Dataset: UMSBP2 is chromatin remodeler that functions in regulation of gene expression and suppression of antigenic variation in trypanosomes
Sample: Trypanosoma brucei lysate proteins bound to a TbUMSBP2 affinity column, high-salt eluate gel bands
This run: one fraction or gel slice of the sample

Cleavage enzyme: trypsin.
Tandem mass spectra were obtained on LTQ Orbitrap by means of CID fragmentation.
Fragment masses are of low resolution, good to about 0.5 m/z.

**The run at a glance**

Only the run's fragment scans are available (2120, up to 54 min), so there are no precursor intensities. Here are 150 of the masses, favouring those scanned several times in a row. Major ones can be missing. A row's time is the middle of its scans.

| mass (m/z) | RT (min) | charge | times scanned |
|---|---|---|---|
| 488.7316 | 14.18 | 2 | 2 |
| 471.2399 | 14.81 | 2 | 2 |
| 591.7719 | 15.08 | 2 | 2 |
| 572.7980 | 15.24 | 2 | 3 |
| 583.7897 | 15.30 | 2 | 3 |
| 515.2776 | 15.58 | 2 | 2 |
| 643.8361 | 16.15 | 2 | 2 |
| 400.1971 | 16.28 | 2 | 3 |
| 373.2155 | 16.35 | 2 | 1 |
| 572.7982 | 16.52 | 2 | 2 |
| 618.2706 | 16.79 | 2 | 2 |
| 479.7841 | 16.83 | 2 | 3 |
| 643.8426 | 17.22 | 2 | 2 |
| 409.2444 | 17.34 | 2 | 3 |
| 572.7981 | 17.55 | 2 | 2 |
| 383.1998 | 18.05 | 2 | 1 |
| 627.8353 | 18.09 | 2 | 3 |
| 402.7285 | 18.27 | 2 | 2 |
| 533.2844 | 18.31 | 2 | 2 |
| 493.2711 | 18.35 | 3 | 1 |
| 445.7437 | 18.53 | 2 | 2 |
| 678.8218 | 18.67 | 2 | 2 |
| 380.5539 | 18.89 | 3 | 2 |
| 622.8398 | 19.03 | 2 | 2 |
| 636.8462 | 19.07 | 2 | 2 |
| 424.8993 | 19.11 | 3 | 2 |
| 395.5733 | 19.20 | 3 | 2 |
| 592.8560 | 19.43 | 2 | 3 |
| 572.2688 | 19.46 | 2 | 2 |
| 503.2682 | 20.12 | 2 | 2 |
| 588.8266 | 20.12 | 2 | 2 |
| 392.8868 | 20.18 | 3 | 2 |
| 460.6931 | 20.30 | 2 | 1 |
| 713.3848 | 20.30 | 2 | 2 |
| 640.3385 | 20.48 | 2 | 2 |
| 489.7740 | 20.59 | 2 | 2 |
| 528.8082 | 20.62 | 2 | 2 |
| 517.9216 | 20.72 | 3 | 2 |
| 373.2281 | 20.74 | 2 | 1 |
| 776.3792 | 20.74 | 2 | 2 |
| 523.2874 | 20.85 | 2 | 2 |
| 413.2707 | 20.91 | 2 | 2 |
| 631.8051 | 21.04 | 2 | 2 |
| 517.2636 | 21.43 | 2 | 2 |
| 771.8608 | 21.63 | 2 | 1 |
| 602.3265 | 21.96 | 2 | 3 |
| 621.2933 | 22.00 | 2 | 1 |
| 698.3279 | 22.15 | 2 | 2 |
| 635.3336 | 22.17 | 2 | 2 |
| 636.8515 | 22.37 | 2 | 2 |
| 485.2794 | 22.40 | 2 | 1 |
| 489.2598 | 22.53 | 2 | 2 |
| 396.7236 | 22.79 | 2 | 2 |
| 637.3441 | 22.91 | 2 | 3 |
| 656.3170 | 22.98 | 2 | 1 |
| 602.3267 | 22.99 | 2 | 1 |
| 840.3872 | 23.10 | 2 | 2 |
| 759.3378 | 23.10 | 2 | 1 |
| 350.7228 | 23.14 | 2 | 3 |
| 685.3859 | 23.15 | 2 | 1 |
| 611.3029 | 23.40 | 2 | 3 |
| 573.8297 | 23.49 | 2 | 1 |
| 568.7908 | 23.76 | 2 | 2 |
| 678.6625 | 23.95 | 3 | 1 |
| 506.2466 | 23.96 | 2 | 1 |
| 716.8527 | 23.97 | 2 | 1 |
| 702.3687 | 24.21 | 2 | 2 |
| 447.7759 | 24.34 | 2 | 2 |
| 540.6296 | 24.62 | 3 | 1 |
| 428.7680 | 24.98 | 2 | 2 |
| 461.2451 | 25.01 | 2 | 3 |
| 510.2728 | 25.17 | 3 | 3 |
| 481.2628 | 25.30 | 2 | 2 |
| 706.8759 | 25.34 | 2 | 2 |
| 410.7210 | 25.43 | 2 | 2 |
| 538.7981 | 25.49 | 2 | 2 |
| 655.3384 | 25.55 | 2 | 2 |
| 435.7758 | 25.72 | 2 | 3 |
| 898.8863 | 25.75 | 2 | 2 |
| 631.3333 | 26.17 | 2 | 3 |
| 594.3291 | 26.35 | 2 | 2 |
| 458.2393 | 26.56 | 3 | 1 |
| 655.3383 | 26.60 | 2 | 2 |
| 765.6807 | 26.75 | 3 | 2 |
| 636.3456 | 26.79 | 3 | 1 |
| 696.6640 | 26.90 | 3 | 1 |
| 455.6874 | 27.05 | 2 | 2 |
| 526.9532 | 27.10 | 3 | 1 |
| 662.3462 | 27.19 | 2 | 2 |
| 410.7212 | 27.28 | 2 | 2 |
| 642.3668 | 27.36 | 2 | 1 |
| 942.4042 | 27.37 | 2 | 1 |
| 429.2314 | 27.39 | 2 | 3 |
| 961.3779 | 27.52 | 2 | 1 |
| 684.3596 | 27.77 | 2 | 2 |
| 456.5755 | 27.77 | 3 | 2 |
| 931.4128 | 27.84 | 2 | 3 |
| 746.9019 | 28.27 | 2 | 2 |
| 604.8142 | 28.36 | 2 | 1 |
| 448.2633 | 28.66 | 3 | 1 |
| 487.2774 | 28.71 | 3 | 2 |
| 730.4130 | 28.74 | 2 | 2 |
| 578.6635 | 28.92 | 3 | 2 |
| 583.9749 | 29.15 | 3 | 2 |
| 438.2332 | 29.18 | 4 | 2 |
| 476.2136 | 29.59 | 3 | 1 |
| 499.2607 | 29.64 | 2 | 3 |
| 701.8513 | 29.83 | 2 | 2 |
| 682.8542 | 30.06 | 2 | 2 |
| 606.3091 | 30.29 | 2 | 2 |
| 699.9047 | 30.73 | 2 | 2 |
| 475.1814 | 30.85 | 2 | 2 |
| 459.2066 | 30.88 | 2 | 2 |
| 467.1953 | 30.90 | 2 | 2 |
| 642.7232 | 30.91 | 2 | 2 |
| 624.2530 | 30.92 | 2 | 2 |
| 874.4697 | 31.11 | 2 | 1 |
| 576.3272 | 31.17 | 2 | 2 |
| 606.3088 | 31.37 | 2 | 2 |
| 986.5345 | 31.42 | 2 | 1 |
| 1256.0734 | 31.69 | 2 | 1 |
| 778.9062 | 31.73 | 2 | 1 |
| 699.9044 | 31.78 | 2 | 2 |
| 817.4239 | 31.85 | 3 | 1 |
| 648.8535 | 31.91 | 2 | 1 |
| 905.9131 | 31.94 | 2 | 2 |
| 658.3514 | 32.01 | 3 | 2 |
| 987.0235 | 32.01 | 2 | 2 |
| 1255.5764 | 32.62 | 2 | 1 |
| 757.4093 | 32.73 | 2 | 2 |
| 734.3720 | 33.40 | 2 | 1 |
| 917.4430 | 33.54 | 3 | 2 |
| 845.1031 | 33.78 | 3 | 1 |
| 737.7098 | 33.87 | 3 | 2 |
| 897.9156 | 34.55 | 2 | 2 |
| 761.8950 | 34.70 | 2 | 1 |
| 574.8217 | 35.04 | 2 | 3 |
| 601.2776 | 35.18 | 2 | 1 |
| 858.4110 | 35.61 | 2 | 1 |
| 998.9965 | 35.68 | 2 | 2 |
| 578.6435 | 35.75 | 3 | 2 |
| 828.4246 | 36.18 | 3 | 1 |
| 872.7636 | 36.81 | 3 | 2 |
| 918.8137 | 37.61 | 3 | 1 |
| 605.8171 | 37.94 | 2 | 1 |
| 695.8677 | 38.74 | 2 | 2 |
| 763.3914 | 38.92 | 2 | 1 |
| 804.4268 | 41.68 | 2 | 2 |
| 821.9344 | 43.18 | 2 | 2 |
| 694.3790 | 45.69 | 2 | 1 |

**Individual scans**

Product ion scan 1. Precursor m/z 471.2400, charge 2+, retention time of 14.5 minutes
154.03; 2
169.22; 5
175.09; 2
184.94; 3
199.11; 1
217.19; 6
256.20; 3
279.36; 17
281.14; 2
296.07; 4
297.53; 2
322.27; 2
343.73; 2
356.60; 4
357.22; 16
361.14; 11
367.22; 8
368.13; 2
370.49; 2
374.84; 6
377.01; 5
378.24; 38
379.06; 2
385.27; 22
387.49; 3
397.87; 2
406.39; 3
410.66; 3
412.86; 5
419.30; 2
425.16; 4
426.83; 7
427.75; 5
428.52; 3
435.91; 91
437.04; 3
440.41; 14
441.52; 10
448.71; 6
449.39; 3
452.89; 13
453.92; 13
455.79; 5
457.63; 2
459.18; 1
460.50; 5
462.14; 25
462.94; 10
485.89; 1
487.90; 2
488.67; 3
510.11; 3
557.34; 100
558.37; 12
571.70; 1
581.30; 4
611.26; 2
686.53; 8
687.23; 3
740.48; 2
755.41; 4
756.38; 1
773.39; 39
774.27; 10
Assignment: APSEPVGER
ID confidence: confident
Other contenders: none
Protein: RNA-binding protein (Tb06.26G9.840, Q587B0)
Ion assignments: 361.14 = y3, 557.34 = y5, 279.36 = y5++, 686.53 = y6, 773.39 = y7, 435.91 = y8++, 169.22 = b2, 256.20 = b3, 385.27 = b4, 581.30 = b6, 755.41 = y7-H2O, 378.24 = y7-H2O++, 367.22 = b4-H2O, 357.22 = a4, 462.14 = p-H2O++, 368.13 = b4-H2O M+1, 558.37 = y5 M+1, 774.27 = y7 M+1

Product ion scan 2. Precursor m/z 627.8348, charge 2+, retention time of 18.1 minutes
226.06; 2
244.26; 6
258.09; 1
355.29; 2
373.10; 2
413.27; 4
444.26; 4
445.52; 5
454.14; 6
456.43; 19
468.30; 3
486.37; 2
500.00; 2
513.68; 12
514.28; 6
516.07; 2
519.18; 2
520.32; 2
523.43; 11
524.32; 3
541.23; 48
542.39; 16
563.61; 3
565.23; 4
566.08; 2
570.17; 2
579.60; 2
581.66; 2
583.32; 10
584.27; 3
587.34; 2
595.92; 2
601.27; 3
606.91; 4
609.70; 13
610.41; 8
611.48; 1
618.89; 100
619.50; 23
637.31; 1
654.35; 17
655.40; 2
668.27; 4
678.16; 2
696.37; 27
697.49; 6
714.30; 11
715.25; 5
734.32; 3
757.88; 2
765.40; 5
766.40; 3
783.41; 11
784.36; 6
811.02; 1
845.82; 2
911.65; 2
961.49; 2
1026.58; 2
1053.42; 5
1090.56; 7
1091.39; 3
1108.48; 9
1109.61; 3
Assignment: EVDKELPPAEK
ID confidence: confident
Other contenders: none
Protein: pyruvate dehydrogenase (acetyl-transferring) (Tb10.389.0890, Q388X3)
Ion assignments: 541.23 = y5, 654.35 = y6, 783.41 = y7, 456.43 = y8++, 1026.58 = y9, 513.68 = y9++, 601.27 = b5, 714.30 = b6, 1108.48 = b10, 765.40 = y7-H2O, 454.14 = b4-H2O, 583.32 = b5-H2O, 696.37 = b6-H2O, 961.49 = b9-H2O, 1090.56 = b10-H2O, 618.89 = p-H2O++, 542.39 = y5 M+1, 655.40 = y6 M+1, 697.49 = b6-H2O M+1, 715.25 = b6 M+1, 784.36 = y7 M+1, 1109.61 = b10 M+1

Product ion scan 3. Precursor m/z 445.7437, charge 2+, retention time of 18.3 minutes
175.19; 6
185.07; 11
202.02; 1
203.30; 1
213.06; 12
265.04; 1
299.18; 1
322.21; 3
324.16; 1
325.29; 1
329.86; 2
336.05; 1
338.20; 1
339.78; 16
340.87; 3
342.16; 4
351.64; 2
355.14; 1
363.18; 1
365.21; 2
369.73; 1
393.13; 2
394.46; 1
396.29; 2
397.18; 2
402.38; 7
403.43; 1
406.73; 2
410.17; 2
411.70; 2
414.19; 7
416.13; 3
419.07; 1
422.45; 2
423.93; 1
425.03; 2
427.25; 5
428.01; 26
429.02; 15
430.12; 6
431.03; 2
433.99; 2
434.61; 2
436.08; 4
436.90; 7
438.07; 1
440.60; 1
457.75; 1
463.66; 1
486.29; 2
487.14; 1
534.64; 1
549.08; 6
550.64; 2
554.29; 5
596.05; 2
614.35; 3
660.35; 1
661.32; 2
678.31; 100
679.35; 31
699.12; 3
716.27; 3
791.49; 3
Assignment: VIEM[+15.9949]NIR
ID confidence: confident
Other contenders: none
Protein: fructose-bisphosphatase (Tb09.211.0540, Q38EA4)
Ion assignments: 175.19 = y1, 402.38 = y3, 678.31 = y5, 339.78 = y5++, 791.49 = y6, 213.06 = b2, 342.16 = b3, 716.27 = b6, 661.32 = y5-NH3, 185.07 = a2, 436.90 = p-H2O++, 403.43 = y3 M+1, 679.35 = y5 M+1

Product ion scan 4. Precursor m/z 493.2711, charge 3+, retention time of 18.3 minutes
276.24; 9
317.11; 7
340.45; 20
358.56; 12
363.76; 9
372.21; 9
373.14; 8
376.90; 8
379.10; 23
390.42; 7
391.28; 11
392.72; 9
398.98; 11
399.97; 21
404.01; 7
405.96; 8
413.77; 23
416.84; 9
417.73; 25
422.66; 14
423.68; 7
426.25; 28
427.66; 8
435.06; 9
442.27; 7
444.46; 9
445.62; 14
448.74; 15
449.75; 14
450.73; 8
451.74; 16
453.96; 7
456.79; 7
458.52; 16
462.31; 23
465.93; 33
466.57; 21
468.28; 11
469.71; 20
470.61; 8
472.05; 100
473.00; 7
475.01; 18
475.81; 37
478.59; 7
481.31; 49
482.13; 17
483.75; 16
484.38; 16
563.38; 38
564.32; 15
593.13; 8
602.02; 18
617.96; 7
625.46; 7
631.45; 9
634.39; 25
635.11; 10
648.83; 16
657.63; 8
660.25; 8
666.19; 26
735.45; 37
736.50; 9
Assignment: M[+15.9949]KKPELTATSVEK
ID confidence: confident
Other contenders: none
Protein: Hygromycin resistance protein (Tb427.BES40.1, B3GVC2)
Ion assignments: 462.31 = y4, 563.38 = y5, 634.39 = y6, 735.45 = y7, 372.21 = b6++, 458.52 = b8++, 276.24 = y2 or b2, 602.02 = y11++ or b11++, 564.32 = y5 M+1, 736.50 = y7 M+1

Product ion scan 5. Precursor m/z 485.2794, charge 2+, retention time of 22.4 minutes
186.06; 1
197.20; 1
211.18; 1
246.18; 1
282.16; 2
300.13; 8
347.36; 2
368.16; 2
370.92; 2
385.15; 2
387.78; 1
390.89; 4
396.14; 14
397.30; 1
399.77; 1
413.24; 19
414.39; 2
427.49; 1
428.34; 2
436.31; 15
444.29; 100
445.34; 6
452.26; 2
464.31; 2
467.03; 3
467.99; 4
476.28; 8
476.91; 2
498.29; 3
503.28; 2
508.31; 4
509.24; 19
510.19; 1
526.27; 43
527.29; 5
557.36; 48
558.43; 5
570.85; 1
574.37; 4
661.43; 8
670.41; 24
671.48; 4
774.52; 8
Assignment: GGGQIIPTAR
ID confidence: confident
Other contenders: none
Protein: Elongation factor 2 (Tb10.70.2650, Q38BE4)
Ion assignments: 246.18 = y2, 444.29 = y4, 557.36 = y5, 670.41 = y6, 300.13 = b4, 413.24 = b5, 526.27 = b6, 390.89 = y7-H2O++, 396.14 = b5-NH3, 508.31 = b6-H2O, 509.24 = b6-NH3, 498.29 = a6, 476.28 = p-H2O++, 397.30 = b5-NH3 M+1, 414.39 = b5 M+1, 445.34 = y4 M+1, 510.19 = b6-NH3 M+1, 527.29 = b6 M+1, 558.43 = y5 M+1, 671.48 = y6 M+1

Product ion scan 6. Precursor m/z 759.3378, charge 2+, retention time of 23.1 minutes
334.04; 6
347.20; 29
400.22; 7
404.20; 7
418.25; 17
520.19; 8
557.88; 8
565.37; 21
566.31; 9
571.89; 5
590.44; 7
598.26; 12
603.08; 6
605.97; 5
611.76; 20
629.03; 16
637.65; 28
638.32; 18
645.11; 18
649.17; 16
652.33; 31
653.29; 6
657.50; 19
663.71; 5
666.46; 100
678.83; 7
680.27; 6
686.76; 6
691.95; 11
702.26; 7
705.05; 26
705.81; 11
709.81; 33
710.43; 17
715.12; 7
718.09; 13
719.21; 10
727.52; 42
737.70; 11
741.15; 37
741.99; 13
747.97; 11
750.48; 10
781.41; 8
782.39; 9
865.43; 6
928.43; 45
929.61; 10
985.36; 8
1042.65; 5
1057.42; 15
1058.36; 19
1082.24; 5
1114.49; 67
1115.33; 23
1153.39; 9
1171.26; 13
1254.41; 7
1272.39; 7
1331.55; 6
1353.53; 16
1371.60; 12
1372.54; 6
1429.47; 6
Assignment: VSGC[+57.0215]GEM[+15.9949]ESFATVK
ID confidence: confident
Other contenders: none
Protein: La protein (Tb10.70.5360, Q38C07)
Ion assignments: 347.20 = y3, 418.25 = y4, 565.37 = y5, 652.33 = y6, 781.41 = y7, 928.43 = y8, 1057.42 = y9, 1114.49 = y10, 557.88 = y10++, 1331.55 = y12, 666.46 = y12++, 709.81 = y13++, 404.20 = b4, 1272.39 = b12, 1371.60 = b13, 400.22 = y4-H2O, 520.19 = y9-H2O++, 1082.24 = b10-H2O, 1153.39 = b11-H2O, 1254.41 = b12-H2O, 1353.53 = b13-H2O, 750.48 = p-H2O++, 566.31 = y5 M+1, 653.29 = y6 M+1, 929.61 = y8 M+1, 1115.33 = y10 M+1, 1372.54 = b13 M+1

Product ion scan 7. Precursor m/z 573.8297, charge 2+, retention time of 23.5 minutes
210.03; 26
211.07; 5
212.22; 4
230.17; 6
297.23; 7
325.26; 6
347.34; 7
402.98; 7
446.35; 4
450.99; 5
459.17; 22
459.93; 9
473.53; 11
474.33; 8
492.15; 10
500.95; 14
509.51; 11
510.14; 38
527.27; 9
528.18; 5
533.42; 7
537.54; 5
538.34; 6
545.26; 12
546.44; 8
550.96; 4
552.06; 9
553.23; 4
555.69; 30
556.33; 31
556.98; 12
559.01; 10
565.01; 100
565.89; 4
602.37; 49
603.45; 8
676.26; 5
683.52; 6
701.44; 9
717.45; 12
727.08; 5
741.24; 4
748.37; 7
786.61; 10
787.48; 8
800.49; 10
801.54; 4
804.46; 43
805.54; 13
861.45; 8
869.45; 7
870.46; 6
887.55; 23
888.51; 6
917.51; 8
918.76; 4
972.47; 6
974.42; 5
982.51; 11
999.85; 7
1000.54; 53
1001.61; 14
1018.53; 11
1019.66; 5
Assignment: GATLSDRVSLK
ID confidence: confident
Other contenders: none
Protein: DNA sliding clamp PCNA (Tb09.160.3710, Q38F34)
Ion assignments: 347.34 = y3, 446.35 = y4, 602.37 = y5, 717.45 = y6, 804.46 = y7, 917.51 = y8, 1018.53 = y9, 510.14 = y9++, 230.17 = b3, 545.26 = b6, 701.44 = b7, 800.49 = b8, 887.55 = b9, 1000.54 = b10, 325.26 = b4-H2O, 527.27 = b6-H2O, 869.45 = b9-H2O, 982.51 = b10-H2O, 500.95 = b10++ or y9-H2O++, 565.01 = p-H2O++, 603.45 = y5 M+1, 801.54 = b8 M+1, 805.54 = y7 M+1, 888.51 = b9 M+1, 1019.66 = y9 M+1

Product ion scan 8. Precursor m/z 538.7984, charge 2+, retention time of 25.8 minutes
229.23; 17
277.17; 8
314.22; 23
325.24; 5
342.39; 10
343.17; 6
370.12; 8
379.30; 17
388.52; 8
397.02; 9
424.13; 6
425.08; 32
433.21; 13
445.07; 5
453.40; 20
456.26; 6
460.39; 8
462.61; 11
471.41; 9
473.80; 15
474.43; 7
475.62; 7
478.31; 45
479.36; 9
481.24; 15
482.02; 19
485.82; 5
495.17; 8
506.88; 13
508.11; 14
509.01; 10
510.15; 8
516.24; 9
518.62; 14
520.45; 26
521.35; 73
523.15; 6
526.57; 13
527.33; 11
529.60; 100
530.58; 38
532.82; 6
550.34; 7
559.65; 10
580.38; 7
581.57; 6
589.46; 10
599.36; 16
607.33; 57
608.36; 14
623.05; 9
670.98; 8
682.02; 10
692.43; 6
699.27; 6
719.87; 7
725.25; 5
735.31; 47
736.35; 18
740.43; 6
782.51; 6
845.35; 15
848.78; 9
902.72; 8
Assignment: GGNLKEVFGR
ID confidence: confident
Other contenders: none
Protein: Arginine kinase (Tb09.160.4590, Q38EU9)
Ion assignments: 379.30 = y3, 478.31 = y4, 607.33 = y5, 735.31 = y6, 425.08 = y7++, 482.02 = y8++, 229.23 = b3, 342.39 = b4, 599.36 = b6, 845.35 = b8, 460.39 = y4-H2O, 325.24 = b4-NH3, 314.22 = a4, 529.60 = p-H2O++, 479.36 = y4 M+1, 608.36 = y5 M+1, 736.35 = y6 M+1

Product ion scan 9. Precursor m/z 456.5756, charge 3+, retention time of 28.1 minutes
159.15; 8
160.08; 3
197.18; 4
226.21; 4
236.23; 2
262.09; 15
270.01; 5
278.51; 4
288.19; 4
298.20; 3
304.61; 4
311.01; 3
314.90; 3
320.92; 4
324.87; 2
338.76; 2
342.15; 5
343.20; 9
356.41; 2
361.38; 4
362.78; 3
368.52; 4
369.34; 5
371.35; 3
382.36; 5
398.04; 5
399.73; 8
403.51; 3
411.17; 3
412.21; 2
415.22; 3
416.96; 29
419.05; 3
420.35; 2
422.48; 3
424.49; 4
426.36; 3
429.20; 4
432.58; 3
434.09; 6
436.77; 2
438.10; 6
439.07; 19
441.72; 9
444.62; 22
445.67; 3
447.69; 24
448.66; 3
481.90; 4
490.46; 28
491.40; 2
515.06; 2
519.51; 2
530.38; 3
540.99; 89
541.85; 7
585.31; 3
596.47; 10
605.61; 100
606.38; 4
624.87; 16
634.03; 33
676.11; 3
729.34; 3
Assignment: TGETFPQYLRR
ID confidence: confident
Other contenders: none
Protein: Fructose-bisphosphate aldolase, glycosomal (ALD, P07752)
Ion assignments: 444.62 = y3, 416.96 = y6++, 490.46 = y7++, 540.99 = y8++, 605.61 = y9++, 634.03 = y10++, 159.15 = b2, 288.19 = b3, 596.47 = y9-H2O++, 624.87 = y10-H2O++, 445.67 = y3 M+1

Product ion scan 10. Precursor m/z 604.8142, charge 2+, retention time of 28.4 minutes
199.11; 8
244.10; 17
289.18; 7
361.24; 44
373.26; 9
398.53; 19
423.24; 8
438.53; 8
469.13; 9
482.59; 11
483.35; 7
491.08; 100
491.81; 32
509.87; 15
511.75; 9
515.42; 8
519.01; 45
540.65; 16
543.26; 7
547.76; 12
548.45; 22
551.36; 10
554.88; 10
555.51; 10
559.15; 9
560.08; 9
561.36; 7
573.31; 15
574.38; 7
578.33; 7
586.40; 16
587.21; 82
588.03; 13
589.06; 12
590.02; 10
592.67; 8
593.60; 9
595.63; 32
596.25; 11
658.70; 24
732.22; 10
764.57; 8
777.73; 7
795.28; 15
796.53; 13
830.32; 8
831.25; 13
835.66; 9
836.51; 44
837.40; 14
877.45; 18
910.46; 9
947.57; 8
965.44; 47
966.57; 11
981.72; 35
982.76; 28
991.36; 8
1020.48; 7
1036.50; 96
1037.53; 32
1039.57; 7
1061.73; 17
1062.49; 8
Assignment: TAAENDFVTLK
ID confidence: confident
Other contenders: none
Protein: Keratin, type II cytoskeletal 2 epidermal (KRT2, P35908, Homo sapiens) (or a close relative), a common contaminant
Ion assignments: 361.24 = y3, 836.51 = y7, 965.44 = y8, 1036.50 = y9, 519.01 = y9++, 244.10 = b3, 373.26 = b4, 469.13 = b5-H2O, 732.22 = b7-NH3, 830.32 = b8-H2O, 831.25 = b8-NH3, 595.63 = p-H2O++, 837.40 = y7 M+1, 966.57 = y8 M+1, 1037.53 = y9 M+1

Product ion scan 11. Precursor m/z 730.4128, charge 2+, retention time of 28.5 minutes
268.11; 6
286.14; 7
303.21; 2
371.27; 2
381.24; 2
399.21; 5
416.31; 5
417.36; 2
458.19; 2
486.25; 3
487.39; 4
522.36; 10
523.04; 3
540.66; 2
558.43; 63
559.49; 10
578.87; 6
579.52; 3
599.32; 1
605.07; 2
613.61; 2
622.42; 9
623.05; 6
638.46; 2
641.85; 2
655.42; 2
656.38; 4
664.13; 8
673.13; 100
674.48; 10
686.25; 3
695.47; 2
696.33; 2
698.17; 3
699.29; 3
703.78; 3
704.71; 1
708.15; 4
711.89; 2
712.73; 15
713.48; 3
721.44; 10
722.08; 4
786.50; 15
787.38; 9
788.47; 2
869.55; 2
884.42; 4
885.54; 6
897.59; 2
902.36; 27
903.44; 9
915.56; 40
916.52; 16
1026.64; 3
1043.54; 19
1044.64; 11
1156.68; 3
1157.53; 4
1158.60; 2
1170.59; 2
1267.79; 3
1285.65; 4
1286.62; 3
Assignment: DTSIKEIDAALKR
ID confidence: confident
Other contenders: none
Protein: Glyceraldehyde-3-phosphate dehydrogenase, glycosomal (P22512)
Ion assignments: 303.21 = y2, 416.31 = y3, 487.39 = y4, 558.43 = y5, 786.50 = y7, 915.56 = y8, 1043.54 = y9, 522.36 = y9++, 1156.68 = y10, 578.87 = y10++, 622.42 = y11++, 674.48 = b6, 902.36 = b8, 1157.53 = b11, 1285.65 = b12, 655.42 = y6-H2O, 897.59 = y8-H2O, 664.13 = y12-H2O++, 884.42 = b8-H2O, 885.54 = b8-NH3, 1267.79 = b12-H2O, 673.13 = y12++ or y6, 721.44 = p-H2O++, 559.49 = y5 M+1, 903.44 = b8 M+1, 916.52 = y8 M+1, 1158.60 = b11 M+1, 1286.62 = b12 M+1

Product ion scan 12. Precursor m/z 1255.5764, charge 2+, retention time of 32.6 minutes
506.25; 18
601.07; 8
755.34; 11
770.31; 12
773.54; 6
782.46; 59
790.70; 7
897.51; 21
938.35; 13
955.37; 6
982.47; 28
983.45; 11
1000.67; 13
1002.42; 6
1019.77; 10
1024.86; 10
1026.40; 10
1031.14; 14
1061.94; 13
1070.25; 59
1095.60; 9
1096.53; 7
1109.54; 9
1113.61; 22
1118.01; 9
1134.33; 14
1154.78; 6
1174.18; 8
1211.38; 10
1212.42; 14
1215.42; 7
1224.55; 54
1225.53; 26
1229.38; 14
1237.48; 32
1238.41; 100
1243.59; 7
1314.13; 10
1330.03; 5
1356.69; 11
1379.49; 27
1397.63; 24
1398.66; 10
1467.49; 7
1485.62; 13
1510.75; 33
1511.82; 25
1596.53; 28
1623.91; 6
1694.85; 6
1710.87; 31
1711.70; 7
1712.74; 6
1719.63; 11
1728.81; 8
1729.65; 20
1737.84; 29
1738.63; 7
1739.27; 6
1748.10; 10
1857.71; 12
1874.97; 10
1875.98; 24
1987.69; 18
Assignment: EIETYHNLLEGGQEDFESSGAGK
ID confidence: confident
Other contenders: none
Protein: Keratin, type I cytoskeletal 9 (KRT9, P35527, Homo sapiens) (or a close relative), a common contaminant
Ion assignments: 506.25 = y6, 782.46 = y8, 897.51 = y9, 1026.40 = y10, 1397.63 = y14, 1510.75 = y15, 1623.91 = y16, 1737.84 = y17, 1874.97 = y18, 1019.77 = y19++, 1070.25 = y20++, 773.54 = b6, 1000.67 = b8, 1113.61 = b9, 1356.69 = b12, 1728.81 = b15, 1875.98 = b16, 755.34 = b6-H2O, 982.47 = b8-H2O, 1095.60 = b9-H2O, 1224.55 = b10-H2O, 1710.87 = b15-H2O, 1225.53 = b10-H2O M+1, 1398.66 = y14 M+1, 1511.82 = y15 M+1, 1711.70 = b15-H2O M+1

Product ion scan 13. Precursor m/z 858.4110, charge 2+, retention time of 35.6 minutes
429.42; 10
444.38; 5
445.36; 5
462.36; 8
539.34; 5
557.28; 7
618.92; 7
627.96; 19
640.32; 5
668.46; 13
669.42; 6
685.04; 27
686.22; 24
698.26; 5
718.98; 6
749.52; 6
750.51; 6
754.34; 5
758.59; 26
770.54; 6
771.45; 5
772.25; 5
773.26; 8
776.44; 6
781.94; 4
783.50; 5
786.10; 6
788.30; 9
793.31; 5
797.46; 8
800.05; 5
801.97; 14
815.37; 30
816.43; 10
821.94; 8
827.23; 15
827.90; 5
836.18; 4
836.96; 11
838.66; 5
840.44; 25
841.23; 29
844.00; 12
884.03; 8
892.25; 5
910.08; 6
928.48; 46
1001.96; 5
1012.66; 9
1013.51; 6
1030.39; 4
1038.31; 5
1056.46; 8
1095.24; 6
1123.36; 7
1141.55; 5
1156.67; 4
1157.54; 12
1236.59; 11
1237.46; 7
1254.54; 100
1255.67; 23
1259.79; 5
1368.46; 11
Assignment: LSFNPTQLEEQC[+57.0215]HI
ID confidence: confident
Other contenders: none
Protein: Beta-lactoglobulin (LGB, P02754, Bos taurus), a common contaminant
Ion assignments: 429.42 = y3, 557.28 = y4, 815.37 = y6, 928.48 = y7, 1056.46 = y8, 1157.54 = y9, 1254.54 = y10, 627.96 = y10++, 1368.46 = y11, 685.04 = y11++, 758.59 = y12++, 801.97 = y13++, 462.36 = b4, 788.30 = b7, 1030.39 = b9, 539.34 = y4-H2O, 797.46 = y6-H2O, 1236.59 = y10-H2O, 444.38 = b4-H2O, 1012.66 = b9-H2O, 1141.55 = b10-H2O, 816.43 = y6 M+1, 1255.67 = y10 M+1

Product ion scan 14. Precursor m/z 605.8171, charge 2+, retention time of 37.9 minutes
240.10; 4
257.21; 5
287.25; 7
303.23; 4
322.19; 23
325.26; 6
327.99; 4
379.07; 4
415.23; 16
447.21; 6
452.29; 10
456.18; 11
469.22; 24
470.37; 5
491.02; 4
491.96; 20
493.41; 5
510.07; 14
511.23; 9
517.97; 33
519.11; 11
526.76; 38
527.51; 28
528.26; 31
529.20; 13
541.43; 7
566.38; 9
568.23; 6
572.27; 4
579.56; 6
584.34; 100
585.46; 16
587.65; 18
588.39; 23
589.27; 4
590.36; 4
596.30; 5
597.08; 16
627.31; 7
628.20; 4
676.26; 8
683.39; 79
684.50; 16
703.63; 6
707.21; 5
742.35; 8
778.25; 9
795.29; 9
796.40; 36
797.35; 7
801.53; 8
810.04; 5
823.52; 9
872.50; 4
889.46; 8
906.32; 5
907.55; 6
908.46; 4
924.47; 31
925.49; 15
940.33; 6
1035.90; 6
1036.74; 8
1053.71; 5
Assignment: SAQQLVDFFR
ID confidence: confident
Other contenders: none
Protein: RNA-binding protein, putative (Tb09.211.0560, Q38EA2)
Ion assignments: 322.19 = y2, 469.22 = y3, 584.34 = y4, 683.39 = y5, 796.40 = y6, 924.47 = y7, 526.76 = y8++, 287.25 = b3, 415.23 = b4, 528.26 = b5, 627.31 = b6, 742.35 = b7, 889.46 = b8, 452.29 = y3-NH3, 907.55 = y7-NH3, 517.97 = y8-H2O++, 872.50 = b8-NH3, 597.08 = p-H2O++, 470.37 = y3 M+1, 529.20 = b5 M+1, 585.46 = y4 M+1, 684.50 = y5 M+1, 797.35 = y6 M+1, 908.46 = y7-NH3 M+1, 925.49 = y7 M+1

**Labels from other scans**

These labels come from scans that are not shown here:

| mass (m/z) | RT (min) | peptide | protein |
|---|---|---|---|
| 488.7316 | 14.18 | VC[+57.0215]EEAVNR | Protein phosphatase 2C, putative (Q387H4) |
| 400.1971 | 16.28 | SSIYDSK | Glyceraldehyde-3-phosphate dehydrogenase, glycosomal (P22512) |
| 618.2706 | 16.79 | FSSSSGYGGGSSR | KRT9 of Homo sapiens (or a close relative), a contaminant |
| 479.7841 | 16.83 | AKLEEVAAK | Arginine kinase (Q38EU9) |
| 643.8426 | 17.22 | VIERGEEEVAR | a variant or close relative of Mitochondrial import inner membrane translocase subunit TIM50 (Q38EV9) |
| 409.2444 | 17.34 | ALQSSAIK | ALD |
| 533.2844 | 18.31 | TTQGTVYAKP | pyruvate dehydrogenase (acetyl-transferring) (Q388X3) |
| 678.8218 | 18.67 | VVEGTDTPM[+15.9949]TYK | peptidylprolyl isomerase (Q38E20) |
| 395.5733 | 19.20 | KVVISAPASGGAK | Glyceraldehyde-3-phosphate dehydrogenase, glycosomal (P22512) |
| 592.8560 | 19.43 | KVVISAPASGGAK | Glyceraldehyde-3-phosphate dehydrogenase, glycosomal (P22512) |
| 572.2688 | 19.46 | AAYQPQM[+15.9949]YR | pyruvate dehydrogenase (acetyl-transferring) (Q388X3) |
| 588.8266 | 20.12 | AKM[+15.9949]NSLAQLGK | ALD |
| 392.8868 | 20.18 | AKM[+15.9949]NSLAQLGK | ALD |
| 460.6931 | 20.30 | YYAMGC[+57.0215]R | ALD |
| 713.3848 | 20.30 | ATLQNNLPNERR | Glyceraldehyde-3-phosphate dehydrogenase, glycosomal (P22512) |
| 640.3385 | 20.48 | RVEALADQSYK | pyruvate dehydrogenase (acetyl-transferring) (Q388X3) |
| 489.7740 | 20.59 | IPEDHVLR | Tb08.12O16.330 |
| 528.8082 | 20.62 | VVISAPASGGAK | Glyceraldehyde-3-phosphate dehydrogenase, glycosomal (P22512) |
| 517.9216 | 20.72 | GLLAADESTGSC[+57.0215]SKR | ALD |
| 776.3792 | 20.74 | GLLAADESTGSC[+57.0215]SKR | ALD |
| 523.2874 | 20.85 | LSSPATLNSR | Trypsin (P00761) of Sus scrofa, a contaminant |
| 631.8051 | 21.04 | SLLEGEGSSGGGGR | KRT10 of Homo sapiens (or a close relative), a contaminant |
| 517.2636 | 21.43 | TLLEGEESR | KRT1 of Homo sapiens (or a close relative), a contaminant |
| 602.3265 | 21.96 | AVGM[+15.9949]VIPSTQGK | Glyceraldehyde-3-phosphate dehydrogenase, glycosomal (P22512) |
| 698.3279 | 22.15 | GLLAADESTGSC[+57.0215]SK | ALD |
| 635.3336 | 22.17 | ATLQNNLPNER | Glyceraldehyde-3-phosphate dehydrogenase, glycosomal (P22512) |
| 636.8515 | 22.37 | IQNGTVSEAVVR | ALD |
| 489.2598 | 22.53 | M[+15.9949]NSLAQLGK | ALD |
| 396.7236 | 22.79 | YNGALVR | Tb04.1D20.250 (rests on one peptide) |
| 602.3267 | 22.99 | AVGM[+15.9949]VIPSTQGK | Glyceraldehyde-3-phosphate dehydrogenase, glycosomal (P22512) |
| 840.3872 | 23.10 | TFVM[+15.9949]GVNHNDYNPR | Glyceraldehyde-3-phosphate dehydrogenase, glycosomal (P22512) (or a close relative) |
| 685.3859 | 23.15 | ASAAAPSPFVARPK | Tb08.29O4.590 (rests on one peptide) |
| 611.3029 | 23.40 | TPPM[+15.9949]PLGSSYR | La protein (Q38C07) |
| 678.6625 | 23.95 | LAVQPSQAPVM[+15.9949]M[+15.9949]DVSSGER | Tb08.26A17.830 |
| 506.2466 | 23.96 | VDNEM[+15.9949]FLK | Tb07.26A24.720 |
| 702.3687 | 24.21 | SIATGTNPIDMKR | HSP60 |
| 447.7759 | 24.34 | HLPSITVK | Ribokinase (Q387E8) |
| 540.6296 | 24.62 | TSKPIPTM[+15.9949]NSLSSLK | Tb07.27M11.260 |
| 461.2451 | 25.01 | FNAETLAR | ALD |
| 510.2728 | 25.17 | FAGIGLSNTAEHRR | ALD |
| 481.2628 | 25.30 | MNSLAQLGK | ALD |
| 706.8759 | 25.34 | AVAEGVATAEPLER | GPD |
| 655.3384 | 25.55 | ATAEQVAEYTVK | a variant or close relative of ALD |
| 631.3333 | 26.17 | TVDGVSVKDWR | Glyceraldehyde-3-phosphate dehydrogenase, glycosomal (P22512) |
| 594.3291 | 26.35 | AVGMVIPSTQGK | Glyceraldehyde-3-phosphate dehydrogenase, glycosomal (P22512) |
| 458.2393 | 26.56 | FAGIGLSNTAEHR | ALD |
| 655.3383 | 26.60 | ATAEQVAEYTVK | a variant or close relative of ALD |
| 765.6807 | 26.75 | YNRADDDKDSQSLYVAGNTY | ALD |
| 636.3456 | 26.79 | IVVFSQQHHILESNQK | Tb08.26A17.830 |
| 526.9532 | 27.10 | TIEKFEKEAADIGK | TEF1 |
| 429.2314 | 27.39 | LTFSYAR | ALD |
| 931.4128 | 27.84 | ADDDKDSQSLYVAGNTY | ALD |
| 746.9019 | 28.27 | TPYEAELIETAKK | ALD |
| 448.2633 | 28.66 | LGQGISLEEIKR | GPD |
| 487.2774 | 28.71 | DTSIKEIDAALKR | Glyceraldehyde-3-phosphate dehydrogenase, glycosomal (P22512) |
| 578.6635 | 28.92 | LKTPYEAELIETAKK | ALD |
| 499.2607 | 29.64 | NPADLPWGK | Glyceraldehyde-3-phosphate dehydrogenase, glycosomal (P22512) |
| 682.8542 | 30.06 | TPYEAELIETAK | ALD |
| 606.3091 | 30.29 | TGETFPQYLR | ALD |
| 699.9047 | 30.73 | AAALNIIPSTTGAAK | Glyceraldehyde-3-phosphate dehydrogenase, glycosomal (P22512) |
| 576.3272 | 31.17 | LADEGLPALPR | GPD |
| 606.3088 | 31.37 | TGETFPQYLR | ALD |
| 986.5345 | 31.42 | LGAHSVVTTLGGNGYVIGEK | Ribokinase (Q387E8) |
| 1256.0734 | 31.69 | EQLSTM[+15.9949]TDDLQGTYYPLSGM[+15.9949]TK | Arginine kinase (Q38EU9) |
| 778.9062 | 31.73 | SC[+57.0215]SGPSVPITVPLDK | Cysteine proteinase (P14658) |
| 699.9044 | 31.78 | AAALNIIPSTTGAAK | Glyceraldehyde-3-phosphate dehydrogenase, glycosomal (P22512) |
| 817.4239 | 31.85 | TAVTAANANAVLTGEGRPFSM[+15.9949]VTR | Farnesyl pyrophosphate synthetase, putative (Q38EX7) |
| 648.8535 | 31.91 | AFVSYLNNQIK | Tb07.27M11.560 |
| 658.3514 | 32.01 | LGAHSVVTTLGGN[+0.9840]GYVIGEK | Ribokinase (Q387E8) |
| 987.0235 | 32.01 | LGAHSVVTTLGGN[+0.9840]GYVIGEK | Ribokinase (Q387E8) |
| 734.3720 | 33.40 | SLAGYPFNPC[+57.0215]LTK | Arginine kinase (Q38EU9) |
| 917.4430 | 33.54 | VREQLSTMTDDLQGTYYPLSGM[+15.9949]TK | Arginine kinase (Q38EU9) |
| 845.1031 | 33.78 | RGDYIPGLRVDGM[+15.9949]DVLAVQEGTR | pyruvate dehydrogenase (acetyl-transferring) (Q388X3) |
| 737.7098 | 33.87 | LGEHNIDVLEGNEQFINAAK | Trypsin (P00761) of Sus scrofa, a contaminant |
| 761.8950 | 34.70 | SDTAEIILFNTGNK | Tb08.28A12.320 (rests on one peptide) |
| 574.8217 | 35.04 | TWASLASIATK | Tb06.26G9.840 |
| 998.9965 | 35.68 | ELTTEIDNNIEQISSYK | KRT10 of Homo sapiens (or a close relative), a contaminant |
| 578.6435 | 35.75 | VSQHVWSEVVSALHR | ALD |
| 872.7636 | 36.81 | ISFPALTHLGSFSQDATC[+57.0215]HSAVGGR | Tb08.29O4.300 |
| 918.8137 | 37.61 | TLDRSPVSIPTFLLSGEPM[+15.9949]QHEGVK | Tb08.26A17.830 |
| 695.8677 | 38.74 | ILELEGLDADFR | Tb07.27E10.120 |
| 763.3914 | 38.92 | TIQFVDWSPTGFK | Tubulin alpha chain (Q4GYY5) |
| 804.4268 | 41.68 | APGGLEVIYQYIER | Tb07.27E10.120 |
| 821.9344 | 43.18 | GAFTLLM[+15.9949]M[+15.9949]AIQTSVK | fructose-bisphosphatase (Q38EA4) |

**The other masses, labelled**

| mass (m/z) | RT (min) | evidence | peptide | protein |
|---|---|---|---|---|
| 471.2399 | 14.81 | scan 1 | APSEPVGER | Tb06.26G9.840 |
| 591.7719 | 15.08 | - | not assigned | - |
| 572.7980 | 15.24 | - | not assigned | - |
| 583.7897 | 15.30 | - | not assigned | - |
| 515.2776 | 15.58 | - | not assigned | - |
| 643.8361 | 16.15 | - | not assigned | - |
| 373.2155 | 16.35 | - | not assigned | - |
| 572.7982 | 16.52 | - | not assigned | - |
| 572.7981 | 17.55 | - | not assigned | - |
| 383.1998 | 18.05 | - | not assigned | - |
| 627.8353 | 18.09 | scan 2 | EVDKELPPAEK | pyruvate dehydrogenase (acetyl-transferring) (Q388X3) |
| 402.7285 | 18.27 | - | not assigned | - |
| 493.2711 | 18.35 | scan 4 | M[+15.9949]KKPELTATSVEK | Tb427.BES40.1 |
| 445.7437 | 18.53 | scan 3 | VIEM[+15.9949]NIR | fructose-bisphosphatase (Q38EA4) |
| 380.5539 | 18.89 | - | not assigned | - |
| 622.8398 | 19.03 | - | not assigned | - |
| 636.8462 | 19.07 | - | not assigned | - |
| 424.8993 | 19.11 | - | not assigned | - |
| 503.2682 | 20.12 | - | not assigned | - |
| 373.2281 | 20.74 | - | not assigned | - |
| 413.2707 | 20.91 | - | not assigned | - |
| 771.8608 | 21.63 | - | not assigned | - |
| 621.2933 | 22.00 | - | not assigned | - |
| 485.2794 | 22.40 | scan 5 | GGGQIIPTAR | Elongation factor 2 (Q38BE4) |
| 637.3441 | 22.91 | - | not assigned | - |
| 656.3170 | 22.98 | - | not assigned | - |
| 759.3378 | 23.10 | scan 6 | VSGC[+57.0215]GEM[+15.9949]ESFATVK | La protein (Q38C07) |
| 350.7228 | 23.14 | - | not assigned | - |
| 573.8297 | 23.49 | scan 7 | GATLSDRVSLK | DNA sliding clamp PCNA (Q38F34) |
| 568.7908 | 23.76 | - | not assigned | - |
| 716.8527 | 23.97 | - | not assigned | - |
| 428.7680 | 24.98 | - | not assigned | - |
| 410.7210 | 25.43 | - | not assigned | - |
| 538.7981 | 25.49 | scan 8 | GGNLKEVFGR | Arginine kinase (Q38EU9) |
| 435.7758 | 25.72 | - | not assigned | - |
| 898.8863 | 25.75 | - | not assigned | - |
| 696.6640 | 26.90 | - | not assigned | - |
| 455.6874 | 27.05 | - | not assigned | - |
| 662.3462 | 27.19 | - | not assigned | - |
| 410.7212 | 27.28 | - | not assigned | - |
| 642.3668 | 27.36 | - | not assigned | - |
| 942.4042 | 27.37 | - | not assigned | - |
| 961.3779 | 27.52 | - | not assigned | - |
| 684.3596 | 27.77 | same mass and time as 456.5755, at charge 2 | TGETFPQYLRR | ALD |
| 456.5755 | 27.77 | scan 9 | TGETFPQYLRR | ALD |
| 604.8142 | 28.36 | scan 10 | TAAENDFVTLK | KRT2 of Homo sapiens (or a close relative), a contaminant |
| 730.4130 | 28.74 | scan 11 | DTSIKEIDAALKR | Glyceraldehyde-3-phosphate dehydrogenase, glycosomal (P22512) |
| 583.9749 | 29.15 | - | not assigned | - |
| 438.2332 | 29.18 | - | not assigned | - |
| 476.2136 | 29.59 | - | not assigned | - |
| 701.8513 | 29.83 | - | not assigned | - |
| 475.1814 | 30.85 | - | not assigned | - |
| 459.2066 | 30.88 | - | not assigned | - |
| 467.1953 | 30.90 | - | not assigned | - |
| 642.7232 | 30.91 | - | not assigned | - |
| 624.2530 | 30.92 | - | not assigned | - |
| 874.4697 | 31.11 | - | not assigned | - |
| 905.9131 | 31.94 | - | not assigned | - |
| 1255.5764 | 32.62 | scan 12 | EIETYHNLLEGGQEDFESSGAGK | KRT9 of Homo sapiens (or a close relative), a contaminant |
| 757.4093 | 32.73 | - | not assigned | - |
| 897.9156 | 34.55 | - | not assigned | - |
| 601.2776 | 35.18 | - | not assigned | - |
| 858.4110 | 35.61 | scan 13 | LSFNPTQLEEQC[+57.0215]HI | LGB of Bos taurus, a contaminant |
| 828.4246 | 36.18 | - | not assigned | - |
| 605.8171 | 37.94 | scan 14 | SAQQLVDFFR | RNA-binding protein, putative (Q38EA2) |
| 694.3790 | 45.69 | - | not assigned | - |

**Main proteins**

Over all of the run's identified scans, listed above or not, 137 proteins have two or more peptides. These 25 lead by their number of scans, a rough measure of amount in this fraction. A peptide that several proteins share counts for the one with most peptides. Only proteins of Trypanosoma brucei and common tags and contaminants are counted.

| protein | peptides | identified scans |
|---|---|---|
| Fructose-bisphosphate aldolase, glycosomal (ALD, P07752) | 38 | 106 |
| Glyceraldehyde-3-phosphate dehydrogenase, glycosomal (P22512) | 26 | 73 |
| Keratin, type II cytoskeletal 1 (KRT1, P04264, Homo sapiens), a common contaminant | 33 | 47 |
| Arginine kinase (Tb09.160.4590, Q38EU9) | 25 | 39 |
| pyruvate dehydrogenase (acetyl-transferring) (Tb10.389.0890, Q388X3) | 20 | 35 |
| Keratin, type I cytoskeletal 10 (KRT10, P13645, Homo sapiens), a common contaminant | 22 | 30 |
| Keratin, type I cytoskeletal 9 (KRT9, P35527, Homo sapiens), a common contaminant | 16 | 26 |
| Ribokinase (Tb11.03.0090, Q387E8) | 12 | 26 |
| Glycerol-3-phosphate dehydrogenase [NAD(+)], glycosomal (GPD, P90593) | 14 | 24 |
| fructose-bisphosphatase (Tb09.211.0540, Q38EA4) | 13 | 24 |
| Mitochondrial import inner membrane translocase subunit TIM50 (Tb09.160.4480, Q38EV9) | 14 | 22 |
| Chaperonin HSP60, mitochondrial (HSP60, Q37683) | 15 | 21 |
| La protein (Tb10.70.5360, Q38C07) | 14 | 21 |
| DNA sliding clamp PCNA (Tb09.160.3710, Q38F34) | 16 | 20 |
| Elongation factor 1-alpha 1 (TEF1, P86934) | 13 | 20 |
| Protein phosphatase 2C, putative (Tb11.03.0390, Q387H4) | 13 | 20 |
| Aspartate aminotransferase (Tb10.70.3710, Q38BN3) | 14 | 19 |
| Mitochondrial RNA binding protein (Tb08.26A17.830, D6XL11) | 13 | 19 |
| Adenosine kinase (Tb06.4M18.780, Q584S0) | 13 | 18 |
| Nucleoside hydrolase, putative (Tb07.26A24.720, Q57X73) | 11 | 18 |
| RNA-binding protein, putative (Tb09.211.0560, Q38EA2) | 9 | 17 |
| Elongation factor 2 (Tb10.70.2650, Q38BE4) | 13 | 16 |
| Keratin, type II cytoskeletal 2 epidermal (KRT2, P35908, Homo sapiens), a common contaminant | 13 | 15 |
| glutamine synthetase (Tb07.27E10.120, Q57ZJ2) | 12 | 15 |
| Asparagine synthetase a, putative (Tb07.27M11.260, Q57WT9) | 11 | 15 |